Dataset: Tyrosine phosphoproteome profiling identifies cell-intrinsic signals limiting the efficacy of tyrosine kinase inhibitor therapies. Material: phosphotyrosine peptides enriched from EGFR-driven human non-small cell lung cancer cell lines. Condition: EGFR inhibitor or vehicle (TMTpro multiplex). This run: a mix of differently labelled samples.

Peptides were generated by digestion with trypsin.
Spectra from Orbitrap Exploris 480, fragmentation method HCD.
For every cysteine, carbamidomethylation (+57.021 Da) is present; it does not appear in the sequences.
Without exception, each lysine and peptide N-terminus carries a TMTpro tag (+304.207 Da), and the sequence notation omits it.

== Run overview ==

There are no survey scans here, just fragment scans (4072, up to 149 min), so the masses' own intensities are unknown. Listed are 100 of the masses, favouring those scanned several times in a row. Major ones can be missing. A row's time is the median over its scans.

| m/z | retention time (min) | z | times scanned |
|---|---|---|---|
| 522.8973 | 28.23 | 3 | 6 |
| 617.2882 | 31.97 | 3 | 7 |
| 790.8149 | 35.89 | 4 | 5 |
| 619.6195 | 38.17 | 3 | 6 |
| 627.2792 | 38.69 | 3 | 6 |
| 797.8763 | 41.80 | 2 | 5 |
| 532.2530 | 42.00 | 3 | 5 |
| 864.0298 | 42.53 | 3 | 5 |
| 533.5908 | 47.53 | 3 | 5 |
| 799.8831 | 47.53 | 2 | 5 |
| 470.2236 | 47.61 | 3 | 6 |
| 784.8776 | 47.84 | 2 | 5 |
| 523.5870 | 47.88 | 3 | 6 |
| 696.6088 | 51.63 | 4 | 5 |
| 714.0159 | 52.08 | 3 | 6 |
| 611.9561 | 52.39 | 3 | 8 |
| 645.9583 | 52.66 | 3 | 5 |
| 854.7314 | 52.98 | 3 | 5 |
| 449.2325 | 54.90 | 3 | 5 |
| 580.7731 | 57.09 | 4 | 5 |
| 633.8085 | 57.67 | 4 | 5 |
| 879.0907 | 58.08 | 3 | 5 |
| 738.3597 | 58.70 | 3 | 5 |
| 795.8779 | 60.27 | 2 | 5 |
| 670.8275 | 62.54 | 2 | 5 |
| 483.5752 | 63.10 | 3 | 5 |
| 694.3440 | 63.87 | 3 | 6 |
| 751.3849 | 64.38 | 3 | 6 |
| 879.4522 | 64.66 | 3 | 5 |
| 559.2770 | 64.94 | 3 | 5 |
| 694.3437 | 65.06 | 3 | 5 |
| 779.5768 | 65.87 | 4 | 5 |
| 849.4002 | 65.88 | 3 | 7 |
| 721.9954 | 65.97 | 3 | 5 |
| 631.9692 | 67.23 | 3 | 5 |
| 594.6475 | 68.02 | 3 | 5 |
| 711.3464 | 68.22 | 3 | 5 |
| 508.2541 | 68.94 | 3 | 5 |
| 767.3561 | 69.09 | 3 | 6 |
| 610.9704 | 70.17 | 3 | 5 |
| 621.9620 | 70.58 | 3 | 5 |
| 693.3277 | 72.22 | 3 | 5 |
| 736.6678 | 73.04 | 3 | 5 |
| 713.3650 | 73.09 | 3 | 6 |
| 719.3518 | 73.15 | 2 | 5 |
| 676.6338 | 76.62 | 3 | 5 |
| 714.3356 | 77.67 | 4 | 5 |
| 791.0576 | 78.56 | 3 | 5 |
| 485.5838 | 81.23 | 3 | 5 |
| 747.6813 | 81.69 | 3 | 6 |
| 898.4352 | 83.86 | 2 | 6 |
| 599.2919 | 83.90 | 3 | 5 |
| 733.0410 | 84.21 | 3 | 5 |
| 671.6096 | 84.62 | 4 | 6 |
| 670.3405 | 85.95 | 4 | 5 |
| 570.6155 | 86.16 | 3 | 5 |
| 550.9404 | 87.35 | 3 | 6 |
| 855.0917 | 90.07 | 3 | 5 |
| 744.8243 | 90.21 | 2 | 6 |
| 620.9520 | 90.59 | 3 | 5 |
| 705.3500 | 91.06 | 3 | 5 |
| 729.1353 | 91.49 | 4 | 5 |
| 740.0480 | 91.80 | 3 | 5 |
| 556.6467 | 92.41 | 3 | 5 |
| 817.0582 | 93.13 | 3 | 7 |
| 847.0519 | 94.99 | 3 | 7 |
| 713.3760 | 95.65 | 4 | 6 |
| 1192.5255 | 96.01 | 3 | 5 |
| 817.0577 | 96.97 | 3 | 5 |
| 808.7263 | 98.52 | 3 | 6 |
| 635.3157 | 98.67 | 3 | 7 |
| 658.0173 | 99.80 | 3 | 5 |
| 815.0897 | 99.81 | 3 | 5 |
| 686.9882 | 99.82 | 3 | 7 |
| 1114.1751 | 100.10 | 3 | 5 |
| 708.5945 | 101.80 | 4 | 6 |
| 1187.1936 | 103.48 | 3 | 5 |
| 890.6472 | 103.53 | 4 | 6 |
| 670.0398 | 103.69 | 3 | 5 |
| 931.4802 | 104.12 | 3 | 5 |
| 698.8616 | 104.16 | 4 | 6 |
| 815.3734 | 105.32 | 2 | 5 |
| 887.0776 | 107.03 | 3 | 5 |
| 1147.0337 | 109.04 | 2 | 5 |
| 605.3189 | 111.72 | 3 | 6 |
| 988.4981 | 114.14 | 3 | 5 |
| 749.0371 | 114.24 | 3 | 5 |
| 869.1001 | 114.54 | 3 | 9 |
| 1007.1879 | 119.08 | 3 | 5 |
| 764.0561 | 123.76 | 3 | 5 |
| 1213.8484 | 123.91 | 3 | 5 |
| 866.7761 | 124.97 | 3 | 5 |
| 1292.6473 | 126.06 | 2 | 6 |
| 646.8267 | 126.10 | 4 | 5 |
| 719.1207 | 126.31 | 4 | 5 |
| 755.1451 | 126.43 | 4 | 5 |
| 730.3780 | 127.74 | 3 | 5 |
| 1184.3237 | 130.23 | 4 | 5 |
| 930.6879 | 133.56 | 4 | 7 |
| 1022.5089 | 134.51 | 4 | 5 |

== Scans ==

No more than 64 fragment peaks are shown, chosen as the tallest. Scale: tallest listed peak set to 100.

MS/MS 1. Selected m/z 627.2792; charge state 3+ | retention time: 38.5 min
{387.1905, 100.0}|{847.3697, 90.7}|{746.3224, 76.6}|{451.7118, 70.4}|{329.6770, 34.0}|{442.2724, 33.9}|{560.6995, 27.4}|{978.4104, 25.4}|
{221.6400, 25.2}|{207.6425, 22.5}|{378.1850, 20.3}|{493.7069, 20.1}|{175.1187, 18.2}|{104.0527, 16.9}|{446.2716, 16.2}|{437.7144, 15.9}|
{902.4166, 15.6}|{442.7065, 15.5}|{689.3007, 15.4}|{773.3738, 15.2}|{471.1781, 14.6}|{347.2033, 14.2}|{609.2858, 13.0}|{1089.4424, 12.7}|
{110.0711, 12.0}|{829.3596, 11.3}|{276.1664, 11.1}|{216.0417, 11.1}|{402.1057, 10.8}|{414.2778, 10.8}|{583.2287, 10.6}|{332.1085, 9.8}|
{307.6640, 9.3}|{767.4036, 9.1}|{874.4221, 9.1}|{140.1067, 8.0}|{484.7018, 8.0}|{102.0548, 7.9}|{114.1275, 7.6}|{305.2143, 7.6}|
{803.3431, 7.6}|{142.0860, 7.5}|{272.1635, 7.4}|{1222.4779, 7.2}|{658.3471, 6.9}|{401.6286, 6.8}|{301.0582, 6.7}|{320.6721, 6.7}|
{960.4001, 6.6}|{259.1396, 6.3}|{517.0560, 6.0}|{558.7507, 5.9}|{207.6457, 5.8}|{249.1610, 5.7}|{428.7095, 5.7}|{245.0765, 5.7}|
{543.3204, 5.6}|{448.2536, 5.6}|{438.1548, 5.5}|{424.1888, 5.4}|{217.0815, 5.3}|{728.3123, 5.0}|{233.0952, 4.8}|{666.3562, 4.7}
Interpretation: HTDDEMTGY(ph)VATR, probability 0.99
Peak labels: y1 at 175.1187 | y2 at 276.1664 | y3 at 347.2033 | y4 at 446.2716 | y5 at 689.3007 | y6 at 746.3224 | y7 at 847.3697 | y7 2+ at 424.1888 | y8 at 978.4104 | y10 at 1222.4779 | b1 at 442.2724 | b1 2+ at 221.6400 | b2 at 543.3204 | b2 2+ at 272.1635 | b3 at 658.3471 | b3 2+ at 329.6770 | b4 at 773.3738 | b4 2+ at 387.1905 | b5 at 902.4166 | b5 2+ at 451.7118 | y2-NH3 at 259.1396 | y6-H2O at 728.3123 | y7-H2O at 829.3596 | y8-H2O at 960.4001 | y9-H2O at 1089.4424 | b3-H2O 2+ at 320.6721 | b4-H2O 2+ at 378.1850 | b5-H2O 2+ at 442.7065 | b7-H2O 2+ at 558.7507 | a1 at 414.2778 | a5 at 874.4221 | TD internal at 217.0815 | MT internal at 233.0952 | DE internal at 245.0765 | GY(ph) internal at 301.0582 | TDD internal at 332.1085 | TGY(ph) internal at 402.1057 | Imm-E at 102.0548 | Imm-M at 104.0527 | Imm-H at 110.0711 | Imm-Y(ph) at 216.0417 | intact tag at 305.2143

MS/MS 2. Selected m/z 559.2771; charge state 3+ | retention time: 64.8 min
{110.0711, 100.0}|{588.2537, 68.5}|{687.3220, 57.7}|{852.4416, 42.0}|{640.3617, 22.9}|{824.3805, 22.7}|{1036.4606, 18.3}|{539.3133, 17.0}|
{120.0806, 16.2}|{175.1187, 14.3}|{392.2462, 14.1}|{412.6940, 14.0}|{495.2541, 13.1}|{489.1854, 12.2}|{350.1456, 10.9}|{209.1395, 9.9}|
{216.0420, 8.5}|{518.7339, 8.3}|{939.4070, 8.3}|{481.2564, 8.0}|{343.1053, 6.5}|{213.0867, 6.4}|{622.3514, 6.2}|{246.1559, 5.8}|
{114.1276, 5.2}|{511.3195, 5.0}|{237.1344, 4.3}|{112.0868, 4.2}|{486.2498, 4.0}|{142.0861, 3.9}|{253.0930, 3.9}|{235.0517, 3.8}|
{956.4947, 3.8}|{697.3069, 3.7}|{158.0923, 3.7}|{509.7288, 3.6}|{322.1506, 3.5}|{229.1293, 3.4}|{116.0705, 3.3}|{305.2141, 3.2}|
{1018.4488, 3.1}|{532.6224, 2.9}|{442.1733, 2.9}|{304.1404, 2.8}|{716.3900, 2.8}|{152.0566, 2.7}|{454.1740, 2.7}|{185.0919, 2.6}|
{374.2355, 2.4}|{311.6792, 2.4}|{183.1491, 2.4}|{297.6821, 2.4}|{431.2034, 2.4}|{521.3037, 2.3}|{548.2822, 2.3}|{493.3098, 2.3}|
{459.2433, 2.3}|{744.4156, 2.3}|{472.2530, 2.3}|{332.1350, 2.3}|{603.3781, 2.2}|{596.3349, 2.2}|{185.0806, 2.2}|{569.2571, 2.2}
Interpretation: SFTPDHVVY(ph)AR, probability 0.99
Peak labels: y1 at 175.1187 | y2 at 246.1559 | y3 at 489.1854 | y4 at 588.2537 | y5 at 687.3220 | y6 at 824.3805 | y6 2+ at 412.6940 | y7 at 939.4070 | y8 at 1036.4606 | y8 2+ at 518.7339 | y9 2+ at 569.2571 | b1 at 392.2462 | b2 at 539.3133 | b3 at 640.3617 | b5 at 852.4416 | b6 2+ at 495.2541 | y1-NH3 at 158.0923 | y2-NH3 at 229.1293 | y8-H2O at 1018.4488 | y8-H2O 2+ at 509.7288 | b2-H2O at 521.3037 | b3-H2O at 622.3514 | b6-H2O 2+ at 486.2498 | a2 at 511.3195 | PD-CO internal at 185.0919 | HV-CO internal at 209.1395 | PD internal at 213.0867 | HV internal at 237.1344 | DH internal at 253.0930 | VY(ph) internal at 343.1053 | PDH internal at 350.1456 | VVY(ph) internal at 442.1733 | PDHVV internal at 548.2822 | Imm-H at 110.0711 | Imm-R-NH3 at 112.0868 | Imm-F at 120.0806 | Imm-Y(ph) at 216.0420 | intact tag at 305.2141

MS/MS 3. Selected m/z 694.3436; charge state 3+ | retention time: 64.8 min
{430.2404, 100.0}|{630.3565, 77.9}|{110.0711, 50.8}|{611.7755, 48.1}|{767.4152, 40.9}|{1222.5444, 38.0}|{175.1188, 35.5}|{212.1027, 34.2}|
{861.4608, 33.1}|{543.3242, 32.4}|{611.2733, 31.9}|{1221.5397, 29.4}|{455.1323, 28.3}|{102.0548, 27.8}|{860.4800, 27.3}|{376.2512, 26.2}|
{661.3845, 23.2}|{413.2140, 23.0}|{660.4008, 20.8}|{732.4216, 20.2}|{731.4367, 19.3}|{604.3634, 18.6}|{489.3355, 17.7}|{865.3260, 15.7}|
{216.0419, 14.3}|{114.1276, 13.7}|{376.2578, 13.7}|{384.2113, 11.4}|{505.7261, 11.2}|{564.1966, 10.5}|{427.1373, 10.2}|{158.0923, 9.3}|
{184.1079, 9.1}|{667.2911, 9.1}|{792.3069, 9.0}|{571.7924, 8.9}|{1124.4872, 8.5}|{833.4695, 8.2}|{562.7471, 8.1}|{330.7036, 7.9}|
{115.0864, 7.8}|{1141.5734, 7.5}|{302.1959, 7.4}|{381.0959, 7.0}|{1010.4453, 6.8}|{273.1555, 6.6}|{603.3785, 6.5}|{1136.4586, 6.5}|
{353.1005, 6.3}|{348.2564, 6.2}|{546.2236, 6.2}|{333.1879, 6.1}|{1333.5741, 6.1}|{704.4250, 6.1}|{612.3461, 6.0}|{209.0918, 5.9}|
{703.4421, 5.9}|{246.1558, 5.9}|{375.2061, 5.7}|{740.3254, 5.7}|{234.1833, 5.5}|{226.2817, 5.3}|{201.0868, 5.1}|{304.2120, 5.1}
Interpretation: ALNGAEPNY(ph)HSLPSAR, probability 0.99
Peak labels: y1 at 175.1188 | y2 at 246.1558 | y3 at 333.1879 | y4 at 430.2404 | y5 at 543.3242 | y6 at 630.3565 | y7 at 767.4152 | y7 2+ at 384.2113 | y8 at 1010.4453 | y8 2+ at 505.7261 | y9 at 1124.4872 | y9 2+ at 562.7471 | y10 at 1221.5397 | y10 2+ at 611.2733 | b1 at 376.2512 | b2 at 489.3355 | b3 at 603.3785 | b4 at 660.4008 | b5 at 731.4367 | b6 at 860.4800 | y1-NH3 at 158.0923 | y4-NH3 at 413.2140 | y6-H2O at 612.3461 | y7-H2O 2+ at 375.2061 | a1 at 348.2564 | a5 at 703.4421 | PN-CO internal at 184.1079 | AE internal at 201.0868 | PN internal at 212.1027 | Y(ph)H-CO internal at 353.1005 | Y(ph)H internal at 381.0959 | PNY(ph) internal at 455.1323 | PNY(ph)HSL internal at 792.3069 | Imm-E at 102.0548 | Imm-H at 110.0711 | Imm-Y(ph) at 216.0419 | y10 2+ iso1 at 611.7755 | y10 iso1 at 1222.5444

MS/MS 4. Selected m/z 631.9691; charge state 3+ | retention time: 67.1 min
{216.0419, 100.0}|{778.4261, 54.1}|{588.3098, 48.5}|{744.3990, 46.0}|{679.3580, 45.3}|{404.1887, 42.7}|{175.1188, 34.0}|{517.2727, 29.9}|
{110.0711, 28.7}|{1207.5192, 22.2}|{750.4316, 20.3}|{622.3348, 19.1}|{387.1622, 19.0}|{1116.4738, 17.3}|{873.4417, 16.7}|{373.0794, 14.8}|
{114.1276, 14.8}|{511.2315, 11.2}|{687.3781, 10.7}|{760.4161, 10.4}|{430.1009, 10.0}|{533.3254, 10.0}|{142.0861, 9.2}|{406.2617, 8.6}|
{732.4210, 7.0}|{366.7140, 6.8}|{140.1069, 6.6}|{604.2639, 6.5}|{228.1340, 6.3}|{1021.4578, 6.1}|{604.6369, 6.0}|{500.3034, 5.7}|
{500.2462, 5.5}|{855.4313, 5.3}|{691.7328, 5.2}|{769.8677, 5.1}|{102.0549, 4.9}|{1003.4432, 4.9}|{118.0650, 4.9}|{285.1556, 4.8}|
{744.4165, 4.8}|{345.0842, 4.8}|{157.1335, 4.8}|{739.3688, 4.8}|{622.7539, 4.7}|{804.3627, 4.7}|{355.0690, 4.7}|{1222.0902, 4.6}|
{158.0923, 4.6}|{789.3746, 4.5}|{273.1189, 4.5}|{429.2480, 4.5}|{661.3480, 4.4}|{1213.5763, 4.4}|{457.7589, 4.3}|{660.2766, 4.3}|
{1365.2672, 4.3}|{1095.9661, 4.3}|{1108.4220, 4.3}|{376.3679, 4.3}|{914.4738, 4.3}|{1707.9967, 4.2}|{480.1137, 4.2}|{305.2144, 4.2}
Interpretation: TTDGVY(ph)EGVAIGGDR, probability 0.99
Peak labels: y1 at 175.1188 | y4 at 404.1887 | y5 at 517.2727 | y6 at 588.3098 | y7 at 687.3781 | y8 at 744.3990 | y9 at 873.4417 | y10 at 1116.4738 | b1 at 406.2617 | b3 at 622.3348 | b4 at 679.3580 | b5 at 778.4261 | b6 at 1021.4578 | b8 at 1207.5192 | y1-NH3 at 158.0923 | y2-NH3 at 273.1189 | y4-NH3 at 387.1622 | y5-NH3 at 500.2462 | y9-H2O at 855.4313 | b4-H2O at 661.3480 | b5-H2O at 760.4161 | b6-H2O at 1003.4432 | a5 at 750.4316 | GVA internal at 228.1340 | Y(ph)E-CO internal at 345.0842 | Y(ph)E-H2O internal at 355.0690 | Y(ph)E internal at 373.0794 | Y(ph)EG internal at 430.1009 | Imm-E at 102.0549 | Imm-Y(ph) at 216.0419 | intact tag at 305.2144

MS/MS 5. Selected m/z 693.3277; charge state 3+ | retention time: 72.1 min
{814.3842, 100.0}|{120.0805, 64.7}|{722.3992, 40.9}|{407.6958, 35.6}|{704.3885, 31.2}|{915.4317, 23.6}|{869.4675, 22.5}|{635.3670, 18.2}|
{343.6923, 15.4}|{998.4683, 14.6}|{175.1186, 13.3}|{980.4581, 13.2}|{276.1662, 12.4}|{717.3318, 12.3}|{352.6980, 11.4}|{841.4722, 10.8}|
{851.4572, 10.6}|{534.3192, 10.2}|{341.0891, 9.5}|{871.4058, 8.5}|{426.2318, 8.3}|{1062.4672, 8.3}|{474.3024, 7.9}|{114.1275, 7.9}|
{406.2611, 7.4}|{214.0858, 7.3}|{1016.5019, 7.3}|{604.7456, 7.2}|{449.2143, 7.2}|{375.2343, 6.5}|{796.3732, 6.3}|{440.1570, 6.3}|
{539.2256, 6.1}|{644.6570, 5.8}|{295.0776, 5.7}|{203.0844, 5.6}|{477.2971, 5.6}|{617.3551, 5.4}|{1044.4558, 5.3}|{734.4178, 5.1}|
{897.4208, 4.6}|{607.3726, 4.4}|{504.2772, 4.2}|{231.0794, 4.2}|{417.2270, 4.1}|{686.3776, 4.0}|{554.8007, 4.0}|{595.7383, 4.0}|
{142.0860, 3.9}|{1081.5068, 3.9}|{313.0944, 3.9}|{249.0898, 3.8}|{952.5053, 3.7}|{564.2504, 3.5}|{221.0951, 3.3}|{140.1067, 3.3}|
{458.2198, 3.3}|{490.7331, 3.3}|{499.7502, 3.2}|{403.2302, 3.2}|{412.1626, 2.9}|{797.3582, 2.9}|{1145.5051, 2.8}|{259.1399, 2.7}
Interpretation: TAGTSFM(ox)M(ox)TPY(ph)VVTR, probability 0.99
Peak labels: y1 at 175.1186 | y2 at 276.1662 | y3 at 375.2343 | y4 at 474.3024 | y5 at 717.3318 | y6 at 814.3842 | y6 2+ at 407.6958 | y7 at 915.4317 | y7 2+ at 458.2198 | y8 at 1062.4672 | b1 at 406.2611 | b2 at 477.2971 | b3 at 534.3192 | b4 at 635.3670 | b5 at 722.3992 | b6 at 869.4675 | b7 at 1016.5019 | y2-NH3 at 259.1399 | y6-H2O at 796.3732 | y6-NH3 at 797.3582 | y7-H2O at 897.4208 | y7-H2O 2+ at 449.2143 | y8-CH4SO at 998.4683 | y8-H2O at 1044.4558 | y9-CH4SO at 1145.5051 | b4-H2O at 617.3551 | b5-H2O at 704.3885 | b6-H2O at 851.4572 | b7-CH4SO at 952.5053 | a4 at 607.3726 | a6 at 841.4722 | M(ox)T-CO internal at 221.0951 | M(ox)T-H2O internal at 231.0794 | M(ox)T internal at 249.0898 | M(ox)M(ox) internal at 295.0776 | PY(ph)-CO internal at 313.0944 | PY(ph) internal at 341.0891 | PY(ph)V internal at 440.1570 | PY(ph)VV internal at 539.2256 | Imm-F at 120.0805

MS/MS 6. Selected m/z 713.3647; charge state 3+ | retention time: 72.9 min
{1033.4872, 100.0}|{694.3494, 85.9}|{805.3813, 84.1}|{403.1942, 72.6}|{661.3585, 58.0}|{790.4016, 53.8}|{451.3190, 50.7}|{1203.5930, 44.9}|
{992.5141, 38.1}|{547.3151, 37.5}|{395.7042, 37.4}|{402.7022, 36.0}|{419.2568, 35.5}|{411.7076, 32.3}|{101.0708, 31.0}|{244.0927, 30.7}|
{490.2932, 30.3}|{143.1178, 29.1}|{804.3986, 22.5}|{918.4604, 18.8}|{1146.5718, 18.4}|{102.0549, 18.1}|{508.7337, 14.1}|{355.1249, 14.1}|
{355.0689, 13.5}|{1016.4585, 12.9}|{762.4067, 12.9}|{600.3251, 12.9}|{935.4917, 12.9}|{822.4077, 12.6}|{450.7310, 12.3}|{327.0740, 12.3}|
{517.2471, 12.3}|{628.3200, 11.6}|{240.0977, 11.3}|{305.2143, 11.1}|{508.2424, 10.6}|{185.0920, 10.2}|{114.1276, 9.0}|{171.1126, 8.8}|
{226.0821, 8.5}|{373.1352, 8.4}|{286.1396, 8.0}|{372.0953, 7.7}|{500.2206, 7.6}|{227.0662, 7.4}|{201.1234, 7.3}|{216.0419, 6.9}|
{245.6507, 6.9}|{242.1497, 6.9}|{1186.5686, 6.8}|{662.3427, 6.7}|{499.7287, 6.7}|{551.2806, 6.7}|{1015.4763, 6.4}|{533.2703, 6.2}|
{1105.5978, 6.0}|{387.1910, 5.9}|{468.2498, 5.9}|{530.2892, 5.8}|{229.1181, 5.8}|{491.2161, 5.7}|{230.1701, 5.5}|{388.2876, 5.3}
Interpretation: NAGNEQDLGIQY(ph)K, probability 0.99
Peak labels: y1 at 451.3190 | y2 at 694.3494 | y3 at 822.4077 | y3 2+ at 411.7076 | y4 at 935.4917 | y4 2+ at 468.2498 | y5 at 992.5141 | y6 at 1105.5978 | b1 at 419.2568 | b2 at 490.2932 | b3 at 547.3151 | b4 at 661.3585 | b5 at 790.4016 | b6 at 918.4604 | b7 at 1033.4872 | b8 at 1146.5718 | b9 at 1203.5930 | y3-H2O at 804.3986 | y3-NH3 at 805.3813 | y3-NH3 2+ at 403.1942 | b3-NH3 at 530.2892 | b7-H2O at 1015.4763 | b7-NH3 at 1016.4585 | b9-NH3 at 1186.5686 | a5 at 762.4067 | LG-CO internal at 143.1178 | LG internal at 171.1126 | DL-CO internal at 201.1234 | NE-H2O internal at 226.0821 | DL internal at 229.1181 | IQ internal at 242.1497 | NE internal at 244.0927 | DLG internal at 286.1396 | EQD-H2O internal at 355.1249 | QY(ph) internal at 372.0953 | EQD internal at 373.1352 | Imm-Q at 101.0708 | Imm-E at 102.0549 | Imm-Y(ph) at 216.0419 | intact tag at 305.2143

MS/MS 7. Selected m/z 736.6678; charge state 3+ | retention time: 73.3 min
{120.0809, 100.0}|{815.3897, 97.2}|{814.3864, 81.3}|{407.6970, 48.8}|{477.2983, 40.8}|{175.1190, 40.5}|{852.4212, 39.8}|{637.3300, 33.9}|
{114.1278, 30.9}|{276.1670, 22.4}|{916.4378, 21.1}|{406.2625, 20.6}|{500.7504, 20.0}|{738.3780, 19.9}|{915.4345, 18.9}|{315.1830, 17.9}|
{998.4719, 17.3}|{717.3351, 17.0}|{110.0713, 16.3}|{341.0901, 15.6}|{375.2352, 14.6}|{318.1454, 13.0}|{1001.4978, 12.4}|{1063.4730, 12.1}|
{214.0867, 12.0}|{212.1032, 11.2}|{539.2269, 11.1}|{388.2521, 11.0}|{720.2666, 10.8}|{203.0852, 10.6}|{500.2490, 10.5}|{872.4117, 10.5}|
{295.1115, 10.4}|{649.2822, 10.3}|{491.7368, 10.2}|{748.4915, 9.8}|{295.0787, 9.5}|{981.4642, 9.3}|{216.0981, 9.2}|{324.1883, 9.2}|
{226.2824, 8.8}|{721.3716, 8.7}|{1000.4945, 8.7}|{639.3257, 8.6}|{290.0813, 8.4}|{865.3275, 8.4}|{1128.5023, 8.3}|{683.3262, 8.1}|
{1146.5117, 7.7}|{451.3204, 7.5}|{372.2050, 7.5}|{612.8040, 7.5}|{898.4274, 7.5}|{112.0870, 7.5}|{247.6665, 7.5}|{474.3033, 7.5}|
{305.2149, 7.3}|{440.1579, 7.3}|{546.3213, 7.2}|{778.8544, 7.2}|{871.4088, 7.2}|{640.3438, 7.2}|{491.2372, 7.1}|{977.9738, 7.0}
Interpretation: TACTNFM(ox)M(ox)TPY(ph)VVTR, probability 0.99
Peak labels: y1 at 175.1190 | y2 at 276.1670 | y3 at 375.2352 | y4 at 474.3033 | y5 at 717.3351 | y6 at 814.3864 | y6 2+ at 407.6970 | y7 at 915.4345 | b1 at 406.2625 | b2 at 477.2983 | b3 at 637.3300 | b4 at 738.3780 | b5 at 852.4212 | y8-CH4SO at 998.4719 | TN internal at 216.0981 | M(ox)M(ox) internal at 295.0787 | FM(ox) internal at 295.1115 | PY(ph) internal at 341.0901 | PY(ph)V internal at 440.1579 | PY(ph)VV internal at 539.2269 | Imm-R-NH3 at 112.0870 | Imm-F at 120.0809 | intact tag at 305.2149 | y7 iso1 at 916.4378

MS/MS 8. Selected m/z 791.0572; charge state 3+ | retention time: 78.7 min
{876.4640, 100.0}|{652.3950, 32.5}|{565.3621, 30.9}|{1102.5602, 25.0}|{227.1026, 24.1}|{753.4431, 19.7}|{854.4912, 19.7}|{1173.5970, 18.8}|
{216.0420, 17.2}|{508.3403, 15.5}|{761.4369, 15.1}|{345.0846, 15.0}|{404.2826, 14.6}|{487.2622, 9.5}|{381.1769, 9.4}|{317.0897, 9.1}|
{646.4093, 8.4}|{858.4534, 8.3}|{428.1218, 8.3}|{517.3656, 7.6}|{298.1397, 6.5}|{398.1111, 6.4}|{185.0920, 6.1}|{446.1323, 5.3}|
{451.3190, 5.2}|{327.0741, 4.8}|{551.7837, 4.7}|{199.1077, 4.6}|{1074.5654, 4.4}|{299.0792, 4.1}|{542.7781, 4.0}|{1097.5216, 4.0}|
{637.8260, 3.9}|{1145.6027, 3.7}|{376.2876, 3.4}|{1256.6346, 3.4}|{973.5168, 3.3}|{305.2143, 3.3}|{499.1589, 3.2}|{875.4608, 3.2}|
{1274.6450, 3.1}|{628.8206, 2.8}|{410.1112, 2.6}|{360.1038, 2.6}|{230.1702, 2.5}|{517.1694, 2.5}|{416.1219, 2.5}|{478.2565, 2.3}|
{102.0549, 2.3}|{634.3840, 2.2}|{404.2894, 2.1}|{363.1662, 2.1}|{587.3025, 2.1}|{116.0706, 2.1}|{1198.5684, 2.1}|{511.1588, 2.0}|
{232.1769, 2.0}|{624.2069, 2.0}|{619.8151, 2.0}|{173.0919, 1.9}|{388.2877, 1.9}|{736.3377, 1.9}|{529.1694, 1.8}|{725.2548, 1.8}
Interpretation: VLEDDPEATY(ph)TTSGGK, probability 0.99
Peak labels: y1 at 451.3190 | y2 at 508.3403 | y3 at 565.3621 | y4 at 652.3950 | y5 at 753.4431 | y6 at 854.4912 | y7 at 1097.5216 | y8 at 1198.5684 | b1 at 404.2826 | b2 at 517.3656 | b3 at 646.4093 | b4 at 761.4369 | b5 at 876.4640 | b6 at 973.5168 | b7 at 1102.5602 | b8 at 1173.5970 | b9 at 1274.6450 | y4-H2O at 634.3840 | b5-H2O at 858.4534 | b9-H2O at 1256.6346 | a1 at 376.2876 | a7 at 1074.5654 | a8 at 1145.6027 | AT internal at 173.0919 | PE-CO internal at 199.1077 | PE internal at 227.1026 | PEA internal at 298.1397 | TY(ph)-CO internal at 317.0897 | TY(ph)-H2O internal at 327.0741 | TY(ph) internal at 345.0846 | EDD internal at 360.1038 | ATY(ph)-H2O internal at 398.1111 | ATY(ph) internal at 416.1219 | TY(ph)T-H2O internal at 428.1218 | TY(ph)T internal at 446.1323 | ATY(ph)T internal at 517.1694 | Imm-E at 102.0549 | Imm-Y(ph) at 216.0420 | intact tag at 305.2143

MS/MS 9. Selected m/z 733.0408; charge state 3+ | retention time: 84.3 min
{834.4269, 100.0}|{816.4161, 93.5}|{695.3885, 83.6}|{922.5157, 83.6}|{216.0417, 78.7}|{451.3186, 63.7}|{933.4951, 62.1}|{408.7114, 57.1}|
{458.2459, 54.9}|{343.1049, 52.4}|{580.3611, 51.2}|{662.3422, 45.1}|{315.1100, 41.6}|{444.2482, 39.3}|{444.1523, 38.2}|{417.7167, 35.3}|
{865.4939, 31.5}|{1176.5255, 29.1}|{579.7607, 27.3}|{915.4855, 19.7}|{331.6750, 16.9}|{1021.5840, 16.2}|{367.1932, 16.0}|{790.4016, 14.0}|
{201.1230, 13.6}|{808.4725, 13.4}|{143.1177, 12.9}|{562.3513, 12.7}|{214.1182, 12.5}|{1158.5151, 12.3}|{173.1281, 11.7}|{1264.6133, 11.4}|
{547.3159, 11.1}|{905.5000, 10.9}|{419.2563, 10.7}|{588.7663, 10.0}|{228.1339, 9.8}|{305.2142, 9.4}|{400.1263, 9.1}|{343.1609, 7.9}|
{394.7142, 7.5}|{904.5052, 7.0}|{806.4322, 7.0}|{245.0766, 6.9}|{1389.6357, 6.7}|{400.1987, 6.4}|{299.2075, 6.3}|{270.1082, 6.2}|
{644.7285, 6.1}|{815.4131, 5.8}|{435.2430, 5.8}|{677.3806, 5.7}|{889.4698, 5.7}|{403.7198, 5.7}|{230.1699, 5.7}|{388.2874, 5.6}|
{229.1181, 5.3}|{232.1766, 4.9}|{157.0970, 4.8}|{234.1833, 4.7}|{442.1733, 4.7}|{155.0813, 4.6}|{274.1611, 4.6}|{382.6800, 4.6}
Interpretation: NQDATVY(ph)VGGLDEK, probability 0.99
Peak labels: y1 at 451.3186 | y2 at 580.3611 | y3 at 695.3885 | y4 at 808.4725 | y5 at 865.4939 | y6 at 922.5157 | y7 at 1021.5840 | y8 at 1264.6133 | b1 at 419.2563 | b2 at 547.3159 | b3 at 662.3422 | b5 at 834.4269 | b6 at 933.4951 | b7 at 1176.5255 | b10 at 1389.6357 | y2-H2O at 562.3513 | y3-H2O at 677.3806 | y6-H2O at 904.5052 | b5-H2O at 816.4161 | b6-H2O at 915.4855 | b7-H2O at 1158.5151 | a5 at 806.4322 | a6 at 905.5000 | VG internal at 157.0970 | TV-CO internal at 173.1281 | TV internal at 201.1230 | VGG internal at 214.1182 | GGL internal at 228.1339 | LD internal at 229.1181 | DE internal at 245.0766 | VY(ph)-CO internal at 315.1100 | VY(ph) internal at 343.1049 | GGLD internal at 343.1609 | Y(ph)VG internal at 400.1263 | VY(ph)V internal at 442.1733 | TVY(ph) internal at 444.1523 | Imm-Y(ph) at 216.0417 | intact tag at 305.2142

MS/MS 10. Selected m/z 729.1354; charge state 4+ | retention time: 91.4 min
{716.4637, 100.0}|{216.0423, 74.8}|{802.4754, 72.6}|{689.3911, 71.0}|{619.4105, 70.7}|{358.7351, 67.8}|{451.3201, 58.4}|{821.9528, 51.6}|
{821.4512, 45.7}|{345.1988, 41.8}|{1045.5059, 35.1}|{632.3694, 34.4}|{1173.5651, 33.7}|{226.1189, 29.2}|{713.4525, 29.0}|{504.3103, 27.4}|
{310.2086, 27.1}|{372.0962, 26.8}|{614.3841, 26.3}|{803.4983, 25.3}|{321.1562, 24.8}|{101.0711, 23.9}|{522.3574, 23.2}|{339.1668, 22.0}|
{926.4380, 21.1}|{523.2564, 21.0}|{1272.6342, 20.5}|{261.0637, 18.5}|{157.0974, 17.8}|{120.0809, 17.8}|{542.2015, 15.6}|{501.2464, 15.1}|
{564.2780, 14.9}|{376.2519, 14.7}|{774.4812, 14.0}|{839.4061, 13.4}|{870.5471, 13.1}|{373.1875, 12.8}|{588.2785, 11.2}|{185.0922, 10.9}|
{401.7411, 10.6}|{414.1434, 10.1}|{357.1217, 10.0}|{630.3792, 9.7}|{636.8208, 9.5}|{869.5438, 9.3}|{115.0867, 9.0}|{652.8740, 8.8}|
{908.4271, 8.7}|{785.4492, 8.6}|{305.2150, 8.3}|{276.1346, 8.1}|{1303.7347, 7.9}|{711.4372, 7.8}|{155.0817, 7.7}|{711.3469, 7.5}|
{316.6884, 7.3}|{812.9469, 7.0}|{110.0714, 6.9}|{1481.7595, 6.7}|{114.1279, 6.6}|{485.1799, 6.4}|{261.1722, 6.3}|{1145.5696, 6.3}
Interpretation: AQQGLY(ph)QVPGPSPQFQSPPAK, probability 0.99
Peak labels: y1 at 451.3201 | y2 at 522.3574 | y3 at 619.4105 | y3 2+ at 310.2086 | y4 at 716.4637 | y4 2+ at 358.7351 | y5 at 803.4983 | y9 at 1303.7347 | y13 2+ at 821.4512 | b1 at 376.2519 | b2 at 504.3103 | b3 at 632.3694 | b4 at 689.3911 | b5 at 802.4754 | b6 at 1045.5059 | b7 at 1173.5651 | b8 at 1272.6342 | b5-NH3 at 785.4492 | a5 at 774.4812 | a7 at 1145.5696 | PG internal at 155.0817 | PS-CO internal at 157.0974 | PS internal at 185.0922 | PQ internal at 226.1189 | QF internal at 276.1346 | PGPS internal at 339.1668 | LY(ph) internal at 357.1217 | Y(ph)Q internal at 372.0962 | PQF internal at 373.1875 | GLY(ph) internal at 414.1434 | LY(ph)Q internal at 485.1799 | PQFQ internal at 501.2464 | QGLY(ph) internal at 542.2015 | PGPSPQ internal at 564.2780 | PQFQS internal at 588.2785 | Imm-Q at 101.0711 | Imm-F at 120.0809 | Imm-Y(ph) at 216.0423 | intact tag at 305.2150 | y13 2+ iso1 at 821.9528

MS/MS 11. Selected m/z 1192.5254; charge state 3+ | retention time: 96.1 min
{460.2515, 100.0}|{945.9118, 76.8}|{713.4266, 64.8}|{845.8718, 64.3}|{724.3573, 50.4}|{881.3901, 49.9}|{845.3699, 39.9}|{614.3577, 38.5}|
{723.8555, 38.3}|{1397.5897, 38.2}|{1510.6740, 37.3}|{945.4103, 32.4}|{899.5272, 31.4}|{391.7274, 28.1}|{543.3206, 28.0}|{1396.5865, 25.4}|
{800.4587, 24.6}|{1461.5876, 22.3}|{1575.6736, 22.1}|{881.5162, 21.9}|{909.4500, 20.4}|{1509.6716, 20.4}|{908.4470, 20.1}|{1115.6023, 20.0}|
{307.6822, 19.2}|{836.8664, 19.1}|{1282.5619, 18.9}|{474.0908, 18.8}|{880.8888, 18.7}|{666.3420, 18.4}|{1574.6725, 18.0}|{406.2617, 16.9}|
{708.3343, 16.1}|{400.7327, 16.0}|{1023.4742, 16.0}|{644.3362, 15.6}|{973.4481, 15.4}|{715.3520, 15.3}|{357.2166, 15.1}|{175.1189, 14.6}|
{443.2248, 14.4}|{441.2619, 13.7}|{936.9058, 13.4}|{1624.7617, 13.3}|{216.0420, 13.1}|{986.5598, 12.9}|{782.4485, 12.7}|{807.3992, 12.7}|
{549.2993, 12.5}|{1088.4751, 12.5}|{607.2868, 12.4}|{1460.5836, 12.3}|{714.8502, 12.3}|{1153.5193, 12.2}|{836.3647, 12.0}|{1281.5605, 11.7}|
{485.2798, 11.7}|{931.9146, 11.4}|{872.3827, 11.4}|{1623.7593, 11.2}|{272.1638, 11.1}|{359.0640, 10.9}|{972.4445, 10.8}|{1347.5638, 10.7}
Interpretation: THAVSVSETDDY(ph)AEIIDEEDTYTM(ox)PSTR, probability 0.99
Peak labels: y1 at 175.1189 | y4 at 460.2515 | y5 at 607.2868 | y6 at 708.3343 | y8 at 972.4445 | y12 at 1460.5836 | b1 at 406.2617 | b2 at 543.3206 | b2 2+ at 272.1638 | b3 at 614.3577 | b3 2+ at 307.6822 | b4 at 713.4266 | b4 2+ at 357.2166 | b5 at 800.4587 | b5 2+ at 400.7327 | b6 at 899.5272 | b7 at 986.5598 | b8 at 1115.6023 | b10 2+ at 666.3420 | b11 2+ at 723.8555 | b12 2+ at 845.3699 | b13 2+ at 880.8888 | b14 2+ at 945.4103 | y4-NH3 at 443.2248 | y6-CH4SO at 644.3362 | y7-CH4SO at 807.3992 | y8-CH4SO at 908.4470 | y9-CH4SO at 1023.4742 | y11-CH4SO at 1281.5605 | y12-CH4SO at 1396.5865 | y13-CH4SO at 1509.6716 | b5-H2O at 782.4485 | b5-H2O 2+ at 391.7274 | b6-H2O at 881.5162 | b6-H2O 2+ at 441.2619 | b8-H2O 2+ at 549.2993 | b11-H2O 2+ at 714.8502 | b12-H2O 2+ at 836.3647 | DY(ph) internal at 359.0640 | DDY(ph) internal at 474.0908 | Imm-Y(ph) at 216.0420 | b11-H2O 2+ iso1 at 715.3520 | b11 2+ iso1 at 724.3573 | b12-H2O 2+ iso1 at 836.8664 | b12 2+ iso1 at 845.8718 | y8-CH4SO iso1 at 909.4500 | y12-CH4SO iso1 at 1397.5897

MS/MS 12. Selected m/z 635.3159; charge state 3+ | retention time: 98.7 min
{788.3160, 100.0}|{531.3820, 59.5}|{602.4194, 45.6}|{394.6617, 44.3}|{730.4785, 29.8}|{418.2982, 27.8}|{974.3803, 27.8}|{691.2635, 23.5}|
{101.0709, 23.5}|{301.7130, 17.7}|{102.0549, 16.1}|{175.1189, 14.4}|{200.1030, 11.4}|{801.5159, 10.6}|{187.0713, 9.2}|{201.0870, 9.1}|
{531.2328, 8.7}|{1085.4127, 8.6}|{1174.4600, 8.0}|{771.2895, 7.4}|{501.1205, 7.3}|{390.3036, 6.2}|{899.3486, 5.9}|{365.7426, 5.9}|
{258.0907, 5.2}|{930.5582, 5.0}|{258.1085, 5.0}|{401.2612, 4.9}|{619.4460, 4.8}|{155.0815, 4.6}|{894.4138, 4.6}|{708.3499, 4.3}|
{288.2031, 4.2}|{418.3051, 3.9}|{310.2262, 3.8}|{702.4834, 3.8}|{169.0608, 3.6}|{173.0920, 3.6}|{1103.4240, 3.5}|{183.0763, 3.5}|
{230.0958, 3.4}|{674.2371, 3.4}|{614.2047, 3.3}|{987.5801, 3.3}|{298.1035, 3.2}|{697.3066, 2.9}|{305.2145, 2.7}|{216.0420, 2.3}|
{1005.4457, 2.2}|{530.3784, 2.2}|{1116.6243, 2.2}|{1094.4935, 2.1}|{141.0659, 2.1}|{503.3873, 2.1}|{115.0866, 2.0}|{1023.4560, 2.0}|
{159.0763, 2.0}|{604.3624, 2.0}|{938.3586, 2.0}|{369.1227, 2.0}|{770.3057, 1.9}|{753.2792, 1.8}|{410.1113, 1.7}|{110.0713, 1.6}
Interpretation: LLAQAEGEPCY(ph)IR, probability 0.99
Peak labels: y1 at 175.1189 | y2 at 288.2031 | y3 at 531.2328 | y4 at 691.2635 | y5 at 788.3160 | y5 2+ at 394.6617 | y7 at 974.3803 | y8 at 1103.4240 | y9 at 1174.4600 | b1 at 418.2982 | b2 at 531.3820 | b3 at 602.4194 | b4 at 730.4785 | b5 at 801.5159 | b6 at 930.5582 | b7 at 987.5801 | b8 at 1116.6243 | y4-NH3 at 674.2371 | y5-NH3 at 771.2895 | y6-H2O at 899.3486 | y8-H2O at 1085.4127 | a1 at 390.3036 | a2 at 503.3873 | a4 at 702.4834 | EG-CO internal at 159.0763 | EG-H2O internal at 169.0608 | AE-CO internal at 173.0920 | AE-H2O internal at 183.0763 | EG internal at 187.0713 | AQ internal at 200.1030 | AE internal at 201.0870 | PC-CO internal at 230.0958 | PC internal at 258.0907 | AEG internal at 258.1085 | PCY(ph) internal at 501.1205 | PCY(ph)I internal at 614.2047 | Imm-Q at 101.0709 | Imm-E at 102.0549 | Imm-Y(ph) at 216.0420 | intact tag at 305.2145

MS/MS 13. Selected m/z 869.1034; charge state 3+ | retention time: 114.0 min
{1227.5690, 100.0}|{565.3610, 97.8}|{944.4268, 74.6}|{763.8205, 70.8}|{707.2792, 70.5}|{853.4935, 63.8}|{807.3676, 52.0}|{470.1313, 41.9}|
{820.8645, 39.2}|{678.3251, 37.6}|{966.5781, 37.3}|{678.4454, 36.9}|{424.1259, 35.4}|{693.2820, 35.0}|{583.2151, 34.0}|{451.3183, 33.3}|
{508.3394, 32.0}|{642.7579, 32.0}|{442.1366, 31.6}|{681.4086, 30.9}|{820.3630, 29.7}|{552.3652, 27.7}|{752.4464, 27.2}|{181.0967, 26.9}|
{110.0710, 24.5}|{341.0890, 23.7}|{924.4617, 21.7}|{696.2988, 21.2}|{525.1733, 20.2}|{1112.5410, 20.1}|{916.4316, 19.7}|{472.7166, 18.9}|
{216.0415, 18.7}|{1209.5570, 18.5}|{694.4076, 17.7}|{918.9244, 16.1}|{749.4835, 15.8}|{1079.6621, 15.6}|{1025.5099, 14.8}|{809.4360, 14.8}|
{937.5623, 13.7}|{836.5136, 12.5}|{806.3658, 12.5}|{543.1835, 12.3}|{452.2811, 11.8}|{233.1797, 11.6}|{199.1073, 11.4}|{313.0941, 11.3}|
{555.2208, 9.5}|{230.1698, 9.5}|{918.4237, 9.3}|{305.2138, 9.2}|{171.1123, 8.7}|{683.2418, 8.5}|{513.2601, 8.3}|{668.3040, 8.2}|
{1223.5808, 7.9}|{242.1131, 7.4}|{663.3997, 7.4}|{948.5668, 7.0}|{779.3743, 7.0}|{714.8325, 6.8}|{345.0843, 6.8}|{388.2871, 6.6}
Interpretation: EEDEHPY(ph)ELLLTAETK, probability 0.99
Peak labels: y1 at 451.3183 | y2 at 552.3652 | y3 at 681.4086 | y4 at 752.4464 | y5 at 853.4935 | y6 at 966.5781 | y7 at 1079.6621 | b3 at 678.3251 | b4 at 807.3676 | b5 at 944.4268 | b5 2+ at 472.7166 | b7 2+ at 642.7579 | b8 2+ at 707.2792 | b9 2+ at 763.8205 | b10 2+ at 820.3630 | y3-H2O at 663.3997 | y6-H2O at 948.5668 | b12-H2O 2+ at 918.4237 | a4 at 779.3743 | a5 at 916.4316 | PY(ph)-CO internal at 313.0941 | PY(ph) internal at 341.0890 | PY(ph)E internal at 470.1313 | PY(ph)EL internal at 583.2151 | PY(ph)ELL internal at 696.2988 | Imm-H at 110.0710 | Imm-Y(ph) at 216.0415 | intact tag at 305.2138 | b10 2+ iso1 at 820.8645 | b12-H2O 2+ iso1 at 918.9244

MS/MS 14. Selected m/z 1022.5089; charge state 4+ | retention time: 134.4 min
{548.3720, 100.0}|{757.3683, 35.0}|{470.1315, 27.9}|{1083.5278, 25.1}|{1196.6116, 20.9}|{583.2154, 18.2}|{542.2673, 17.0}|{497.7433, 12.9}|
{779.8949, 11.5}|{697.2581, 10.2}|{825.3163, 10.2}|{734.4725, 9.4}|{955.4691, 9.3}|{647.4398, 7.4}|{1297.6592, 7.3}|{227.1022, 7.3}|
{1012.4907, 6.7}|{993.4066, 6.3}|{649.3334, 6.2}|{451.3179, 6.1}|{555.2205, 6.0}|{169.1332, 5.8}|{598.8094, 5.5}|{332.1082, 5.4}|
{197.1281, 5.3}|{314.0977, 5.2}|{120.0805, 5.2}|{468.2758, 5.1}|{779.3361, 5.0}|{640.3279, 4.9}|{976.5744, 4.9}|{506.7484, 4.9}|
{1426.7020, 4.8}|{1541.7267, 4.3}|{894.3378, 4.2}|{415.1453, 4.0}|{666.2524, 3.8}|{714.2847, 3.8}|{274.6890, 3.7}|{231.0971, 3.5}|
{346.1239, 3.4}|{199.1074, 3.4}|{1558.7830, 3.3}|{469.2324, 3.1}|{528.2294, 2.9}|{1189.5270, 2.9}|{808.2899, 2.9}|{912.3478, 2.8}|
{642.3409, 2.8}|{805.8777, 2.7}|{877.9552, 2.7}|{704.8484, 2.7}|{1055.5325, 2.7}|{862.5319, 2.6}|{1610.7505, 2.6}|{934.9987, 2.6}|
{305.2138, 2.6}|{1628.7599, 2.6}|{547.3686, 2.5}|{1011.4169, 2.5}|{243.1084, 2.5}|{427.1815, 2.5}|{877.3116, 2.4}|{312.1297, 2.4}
Interpretation: YSSDPTGALTEDSIDDTFLPVPEY(ph)INQSVPK, probability 0.99
Peak labels: y1 at 451.3179 | y2 at 548.3720 | y2 2+ at 274.6890 | y3 at 647.4398 | y4 at 734.4725 | y5 at 862.5319 | y6 at 976.5744 | y10 at 1558.7830 | y10 2+ at 779.8949 | y12 2+ at 877.9552 | b1 at 468.2758 | b3 at 642.3409 | b4 at 757.3683 | b6 at 955.4691 | b7 at 1012.4907 | b8 at 1083.5278 | b9 at 1196.6116 | b10 at 1297.6592 | b11 at 1426.7020 | b12 at 1541.7267 | b13 at 1628.7599 | b13-H2O at 1610.7505 | a8 at 1055.5325 | PV-CO internal at 169.1332 | PV internal at 197.1281 | PT internal at 199.1074 | PE internal at 227.1022 | TE internal at 231.0971 | NQ internal at 243.1084 | EDS-H2O internal at 314.0977 | EDS internal at 332.1082 | TED internal at 346.1239 | PEY(ph) internal at 470.1315 | PEY(ph)I internal at 583.2154 | PVPEY(ph) internal at 666.2524 | PEY(ph)IN internal at 697.2581 | PVPEY(ph)I internal at 779.3361 | PEY(ph)INQ internal at 825.3163 | Imm-F at 120.0805 | intact tag at 305.2138

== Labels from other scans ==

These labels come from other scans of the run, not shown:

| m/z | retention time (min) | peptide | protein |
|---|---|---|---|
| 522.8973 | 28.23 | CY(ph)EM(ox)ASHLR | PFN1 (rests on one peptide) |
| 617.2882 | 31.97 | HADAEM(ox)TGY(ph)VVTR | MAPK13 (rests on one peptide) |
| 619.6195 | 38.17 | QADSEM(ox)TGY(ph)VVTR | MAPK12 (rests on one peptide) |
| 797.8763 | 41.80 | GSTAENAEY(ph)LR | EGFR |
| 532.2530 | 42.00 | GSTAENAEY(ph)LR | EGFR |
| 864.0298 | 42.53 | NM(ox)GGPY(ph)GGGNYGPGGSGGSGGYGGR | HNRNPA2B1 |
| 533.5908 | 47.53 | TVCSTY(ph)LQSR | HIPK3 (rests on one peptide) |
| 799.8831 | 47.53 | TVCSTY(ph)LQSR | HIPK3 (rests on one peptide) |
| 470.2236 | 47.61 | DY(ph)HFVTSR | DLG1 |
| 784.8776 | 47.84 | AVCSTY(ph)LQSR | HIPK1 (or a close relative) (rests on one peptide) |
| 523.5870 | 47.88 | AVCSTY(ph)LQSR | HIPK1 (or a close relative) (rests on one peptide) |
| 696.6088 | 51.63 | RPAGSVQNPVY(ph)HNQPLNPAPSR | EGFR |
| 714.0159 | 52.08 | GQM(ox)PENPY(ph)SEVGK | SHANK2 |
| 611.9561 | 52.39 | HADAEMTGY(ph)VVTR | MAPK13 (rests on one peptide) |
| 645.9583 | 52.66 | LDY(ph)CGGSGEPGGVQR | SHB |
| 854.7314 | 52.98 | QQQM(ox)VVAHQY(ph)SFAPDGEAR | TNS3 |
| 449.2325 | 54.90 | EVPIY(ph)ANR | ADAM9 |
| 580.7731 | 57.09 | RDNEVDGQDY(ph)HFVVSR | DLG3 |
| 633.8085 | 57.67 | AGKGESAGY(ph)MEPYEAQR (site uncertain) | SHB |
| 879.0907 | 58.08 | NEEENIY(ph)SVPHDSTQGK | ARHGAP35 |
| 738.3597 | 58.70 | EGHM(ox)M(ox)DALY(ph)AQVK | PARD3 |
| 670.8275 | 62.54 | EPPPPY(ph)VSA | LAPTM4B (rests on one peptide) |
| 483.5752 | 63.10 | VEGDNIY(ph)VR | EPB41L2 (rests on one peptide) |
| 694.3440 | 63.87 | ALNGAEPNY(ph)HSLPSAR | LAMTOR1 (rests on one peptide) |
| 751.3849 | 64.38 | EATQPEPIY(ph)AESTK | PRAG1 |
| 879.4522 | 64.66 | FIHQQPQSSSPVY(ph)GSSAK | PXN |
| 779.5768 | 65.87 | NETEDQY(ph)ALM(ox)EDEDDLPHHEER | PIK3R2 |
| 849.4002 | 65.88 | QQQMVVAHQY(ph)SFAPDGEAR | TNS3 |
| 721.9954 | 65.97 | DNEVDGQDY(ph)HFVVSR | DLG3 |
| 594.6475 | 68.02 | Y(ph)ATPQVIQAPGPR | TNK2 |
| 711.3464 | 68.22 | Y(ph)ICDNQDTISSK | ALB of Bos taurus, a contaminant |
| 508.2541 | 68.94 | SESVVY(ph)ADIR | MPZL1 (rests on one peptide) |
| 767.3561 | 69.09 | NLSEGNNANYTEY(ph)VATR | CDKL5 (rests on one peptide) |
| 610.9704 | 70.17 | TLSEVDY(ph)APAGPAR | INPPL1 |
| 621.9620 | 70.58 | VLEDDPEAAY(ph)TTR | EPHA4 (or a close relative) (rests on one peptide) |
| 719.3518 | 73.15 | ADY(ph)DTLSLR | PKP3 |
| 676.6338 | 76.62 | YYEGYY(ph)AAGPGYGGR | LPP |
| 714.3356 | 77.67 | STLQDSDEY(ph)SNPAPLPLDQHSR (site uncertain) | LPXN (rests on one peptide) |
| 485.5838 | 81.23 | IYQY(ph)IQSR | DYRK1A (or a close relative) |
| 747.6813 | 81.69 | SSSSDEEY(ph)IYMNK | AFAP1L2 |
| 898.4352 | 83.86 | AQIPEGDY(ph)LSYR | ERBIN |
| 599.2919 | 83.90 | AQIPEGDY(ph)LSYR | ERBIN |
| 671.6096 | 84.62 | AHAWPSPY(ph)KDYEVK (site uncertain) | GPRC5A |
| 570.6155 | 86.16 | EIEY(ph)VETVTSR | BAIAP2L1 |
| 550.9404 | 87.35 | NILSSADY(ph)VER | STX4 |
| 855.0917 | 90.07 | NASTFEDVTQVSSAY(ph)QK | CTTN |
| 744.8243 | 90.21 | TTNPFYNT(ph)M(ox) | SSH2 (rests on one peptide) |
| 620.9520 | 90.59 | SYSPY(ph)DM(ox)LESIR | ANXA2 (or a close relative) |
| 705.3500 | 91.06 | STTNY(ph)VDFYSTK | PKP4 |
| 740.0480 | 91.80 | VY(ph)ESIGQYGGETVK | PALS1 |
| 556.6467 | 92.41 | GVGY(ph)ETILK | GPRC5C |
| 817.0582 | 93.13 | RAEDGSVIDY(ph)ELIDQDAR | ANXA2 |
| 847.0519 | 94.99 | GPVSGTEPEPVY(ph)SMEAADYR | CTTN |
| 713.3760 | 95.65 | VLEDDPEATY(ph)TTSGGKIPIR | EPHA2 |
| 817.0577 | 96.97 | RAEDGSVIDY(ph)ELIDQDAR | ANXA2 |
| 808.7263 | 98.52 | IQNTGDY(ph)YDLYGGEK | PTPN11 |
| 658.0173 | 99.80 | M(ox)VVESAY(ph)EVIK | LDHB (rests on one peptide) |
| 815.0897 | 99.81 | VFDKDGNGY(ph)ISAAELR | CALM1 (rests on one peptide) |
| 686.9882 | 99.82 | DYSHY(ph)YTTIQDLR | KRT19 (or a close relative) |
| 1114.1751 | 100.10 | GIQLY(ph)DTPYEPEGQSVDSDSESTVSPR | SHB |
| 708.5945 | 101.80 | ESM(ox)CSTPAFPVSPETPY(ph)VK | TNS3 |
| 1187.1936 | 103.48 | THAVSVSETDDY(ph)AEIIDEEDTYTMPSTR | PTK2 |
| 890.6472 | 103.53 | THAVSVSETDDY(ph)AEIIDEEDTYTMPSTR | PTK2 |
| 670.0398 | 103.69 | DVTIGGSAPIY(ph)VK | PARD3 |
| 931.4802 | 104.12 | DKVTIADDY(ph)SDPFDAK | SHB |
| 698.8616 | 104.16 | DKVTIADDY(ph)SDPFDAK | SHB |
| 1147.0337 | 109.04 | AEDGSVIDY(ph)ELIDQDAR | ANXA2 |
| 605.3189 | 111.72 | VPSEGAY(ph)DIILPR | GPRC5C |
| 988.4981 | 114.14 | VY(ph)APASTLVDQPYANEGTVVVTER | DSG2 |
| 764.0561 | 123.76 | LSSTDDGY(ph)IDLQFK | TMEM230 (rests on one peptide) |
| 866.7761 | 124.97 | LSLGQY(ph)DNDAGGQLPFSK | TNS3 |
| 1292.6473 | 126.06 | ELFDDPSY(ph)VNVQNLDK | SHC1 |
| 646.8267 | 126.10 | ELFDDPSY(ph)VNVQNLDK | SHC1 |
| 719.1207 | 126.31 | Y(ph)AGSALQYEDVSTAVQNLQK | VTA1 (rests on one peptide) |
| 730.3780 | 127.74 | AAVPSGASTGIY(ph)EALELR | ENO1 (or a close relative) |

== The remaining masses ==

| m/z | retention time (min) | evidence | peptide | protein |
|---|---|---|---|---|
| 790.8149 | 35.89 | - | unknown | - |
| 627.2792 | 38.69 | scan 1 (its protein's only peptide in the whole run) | HTDDEMTGY(ph)VATR | MAPK14 (rests on one peptide) |
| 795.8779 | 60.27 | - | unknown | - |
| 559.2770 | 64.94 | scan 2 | SFTPDHVVY(ph)AR | CAVIN1 |
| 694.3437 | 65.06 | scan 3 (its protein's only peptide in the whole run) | ALNGAEPNY(ph)HSLPSAR | LAMTOR1 (rests on one peptide) |
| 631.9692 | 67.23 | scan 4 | TTDGVY(ph)EGVAIGGDR | ACLY |
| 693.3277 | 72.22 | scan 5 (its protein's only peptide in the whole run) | TAGTSFM(ox)M(ox)TPY(ph)VVTR | MAPK8 (or a close relative) (rests on one peptide) |
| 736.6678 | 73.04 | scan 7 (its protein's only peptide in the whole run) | TACTNFM(ox)M(ox)TPY(ph)VVTR | MAPK9 (rests on one peptide) |
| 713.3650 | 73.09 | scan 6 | NAGNEQDLGIQY(ph)K | CTNNA1 |
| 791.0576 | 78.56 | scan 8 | VLEDDPEATY(ph)TTSGGK | EPHA2 |
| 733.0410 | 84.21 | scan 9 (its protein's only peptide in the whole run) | NQDATVY(ph)VGGLDEK | SF3B4 (rests on one peptide) |
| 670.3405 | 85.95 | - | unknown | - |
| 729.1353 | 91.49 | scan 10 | AQQGLY(ph)QVPGPSPQFQSPPAK | BCAR1 |
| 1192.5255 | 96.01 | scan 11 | THAVSVSETDDY(ph)AEIIDEEDTYTM(ox)PSTR | PTK2 |
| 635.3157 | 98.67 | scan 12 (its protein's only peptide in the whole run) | LLAQAEGEPCY(ph)IR | TYK2 (rests on one peptide) |
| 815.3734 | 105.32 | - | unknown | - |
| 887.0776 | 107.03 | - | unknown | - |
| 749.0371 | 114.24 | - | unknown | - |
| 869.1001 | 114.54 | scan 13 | EEDEHPY(ph)ELLLTAETK | ANKS1A |
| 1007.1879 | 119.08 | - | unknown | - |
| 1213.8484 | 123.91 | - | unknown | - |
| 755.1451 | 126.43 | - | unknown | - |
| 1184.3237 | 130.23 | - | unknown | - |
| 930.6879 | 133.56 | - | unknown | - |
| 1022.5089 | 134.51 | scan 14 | YSSDPTGALTEDSIDDTFLPVPEY(ph)INQSVPK | EGFR |

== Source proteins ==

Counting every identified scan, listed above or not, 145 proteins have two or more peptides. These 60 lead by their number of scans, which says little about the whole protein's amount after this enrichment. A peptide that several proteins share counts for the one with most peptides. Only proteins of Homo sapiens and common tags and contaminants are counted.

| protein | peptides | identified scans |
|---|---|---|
| Breast cancer anti-estrogen resistance protein 1 (BCAR1, P56945) | 12 | 95 |
| Focal adhesion kinase 1 (PTK2, Q05397) | 3 | 84 |
| SH2 domain-containing adapter protein B (SHB, Q15464) | 8 | 81 |
| Annexin A2 (ANXA2, P07355) | 9 | 61 |
| Tensin-3 (TNS3, Q68CZ2) | 6 | 59 |
| Epidermal growth factor receptor (EGFR, P00533) | 5 | 59 |
| Cyclin-dependent kinase 1 (CDK1, P06493) | 2 | 58 |
| Actin, cytoplasmic 2 (ACTG1, P63261) (or a close relative) | 10 | 55 |
| Actin filament-associated protein 1-like 2 (AFAP1L2, Q8N4X5) | 8 | 52 |
| Tyrosine-protein kinase Lyn (LYN, P07948) | 7 | 48 |
| Ephrin type-A receptor 2 (EPHA2, P29317) | 5 | 48 |
| Paxillin (PXN, P49023) | 3 | 47 |
| Keratin, type II cytoskeletal 7 (KRT7, P08729) | 5 | 43 |
| Activated CDC42 kinase 1 (TNK2, Q07912) | 5 | 42 |
| Partitioning defective 3 homolog (PARD3, Q8TEW0) | 6 | 40 |
| Enhancer of filamentation 1 (NEDD9, Q14511) | 7 | 39 |
| Src substrate cortactin (CTTN, Q14247) | 6 | 38 |
| Talin-1 (TLN1, Q9Y490) | 6 | 36 |
| Inactive tyrosine-protein kinase PRAG1 (PRAG1, Q86YV5) | 5 | 36 |
| Lipoma-preferred partner (LPP, Q93052) | 4 | 34 |
| GRB2-associated-binding protein 1 (GAB1, Q13480) | 8 | 33 |
| Tensin-1 (TNS1, Q9HBL0) | 6 | 33 |
| Phosphatidylinositol 3-kinase regulatory subunit beta (PIK3R2, O00459) | 3 | 33 |
| Catenin delta-1 (CTNND1, O60716) | 8 | 32 |
| G-protein coupled receptor family C group 5 member C (GPRC5C, Q9NQ84) | 4 | 30 |
| Transgelin-2 (TAGLN2, P37802) | 3 | 30 |
| Tyrosine-protein phosphatase non-receptor type 11 (PTPN11, Q06124) | 3 | 28 |
| Tyrosine-protein kinase receptor UFO (AXL, P30530) | 5 | 27 |
| Phosphoprotein associated with glycosphingolipid-enriched microdomains 1 (PAG1, Q9NWQ8) | 6 | 23 |
| Disks large homolog 3 (DLG3, Q92796) | 2 | 23 |
| Ankyrin repeat and SAM domain-containing protein 1A (ANKS1A, Q92625) | 2 | 23 |
| Retinoic acid-induced protein 3 (GPRC5A, Q8NFJ5) | 2 | 23 |
| Vinculin (VCL, P18206) | 2 | 21 |
| Signal transducer and activator of transcription 3 (STAT3, P40763) | 2 | 21 |
| Desmoplakin (DSP, P15924) | 4 | 20 |
| Plakophilin-3 (PKP3, Q9Y446) | 4 | 20 |
| Dual specificity tyrosine-phosphorylation-regulated kinase 1A (DYRK1A, Q13627) | 2 | 20 |
| Catenin alpha-1 (CTNNA1, P35221) | 5 | 19 |
| Tyrosine-protein kinase FRK (FRK, P42685) | 3 | 18 |
| Sodium-coupled neutral amino acid symporter 2 (SLC38A2, Q96QD8) | 3 | 17 |
| Desmoglein-2 (DSG2, Q14126) | 2 | 17 |
| Albumin (ALB, P02769, Bos taurus), a common contaminant | 2 | 17 |
| Elongation factor 1-alpha 1 (EEF1A1, P68104) (or a close relative) | 4 | 16 |
| Glucose-6-phosphate 1-dehydrogenase (G6PD, P11413) | 3 | 16 |
| SHC-transforming protein 1 (SHC1, P29353) | 2 | 16 |
| Lactotransferrin (LTF, P02788) | 2 | 16 |
| Keratin, type I cytoskeletal 19 (KRT19, P08727) | 2 | 16 |
| Sickle tail protein homolog (KIAA1217, Q5T5P2) | 2 | 16 |
| Transmembrane channel-like protein 5 (TMC5, Q6UXY8) | 5 | 15 |
| Filamin-A (FLNA, P21333) | 4 | 15 |
| Inactive tyrosine-protein kinase PEAK1 (PEAK1, Q9H792) | 4 | 15 |
| Protein kinase C delta type (PRKCD, Q05655) | 4 | 15 |
| Phosphatidylinositol 3,4,5-trisphosphate 5-phosphatase 2 (INPPL1, O15357) | 3 | 15 |
| Syntaxin-4 (STX4, Q12846) | 3 | 15 |
| Erbin (ERBIN, Q96RT1) | 2 | 15 |
| Hepatocyte growth factor-regulated tyrosine kinase substrate (HGS, O14964) | 4 | 14 |
| Tyrosine-protein kinase Yes (YES1, P07947) | 3 | 14 |
| Phosphatidylinositol 3-kinase regulatory subunit alpha (PIK3R1, P27986) | 3 | 14 |
| Tyrosine-protein phosphatase non-receptor type substrate 1 (SIRPA, P78324) | 2 | 14 |
| Alpha-2-HS-glycoprotein (AHSG, P02765) | 2 | 14 |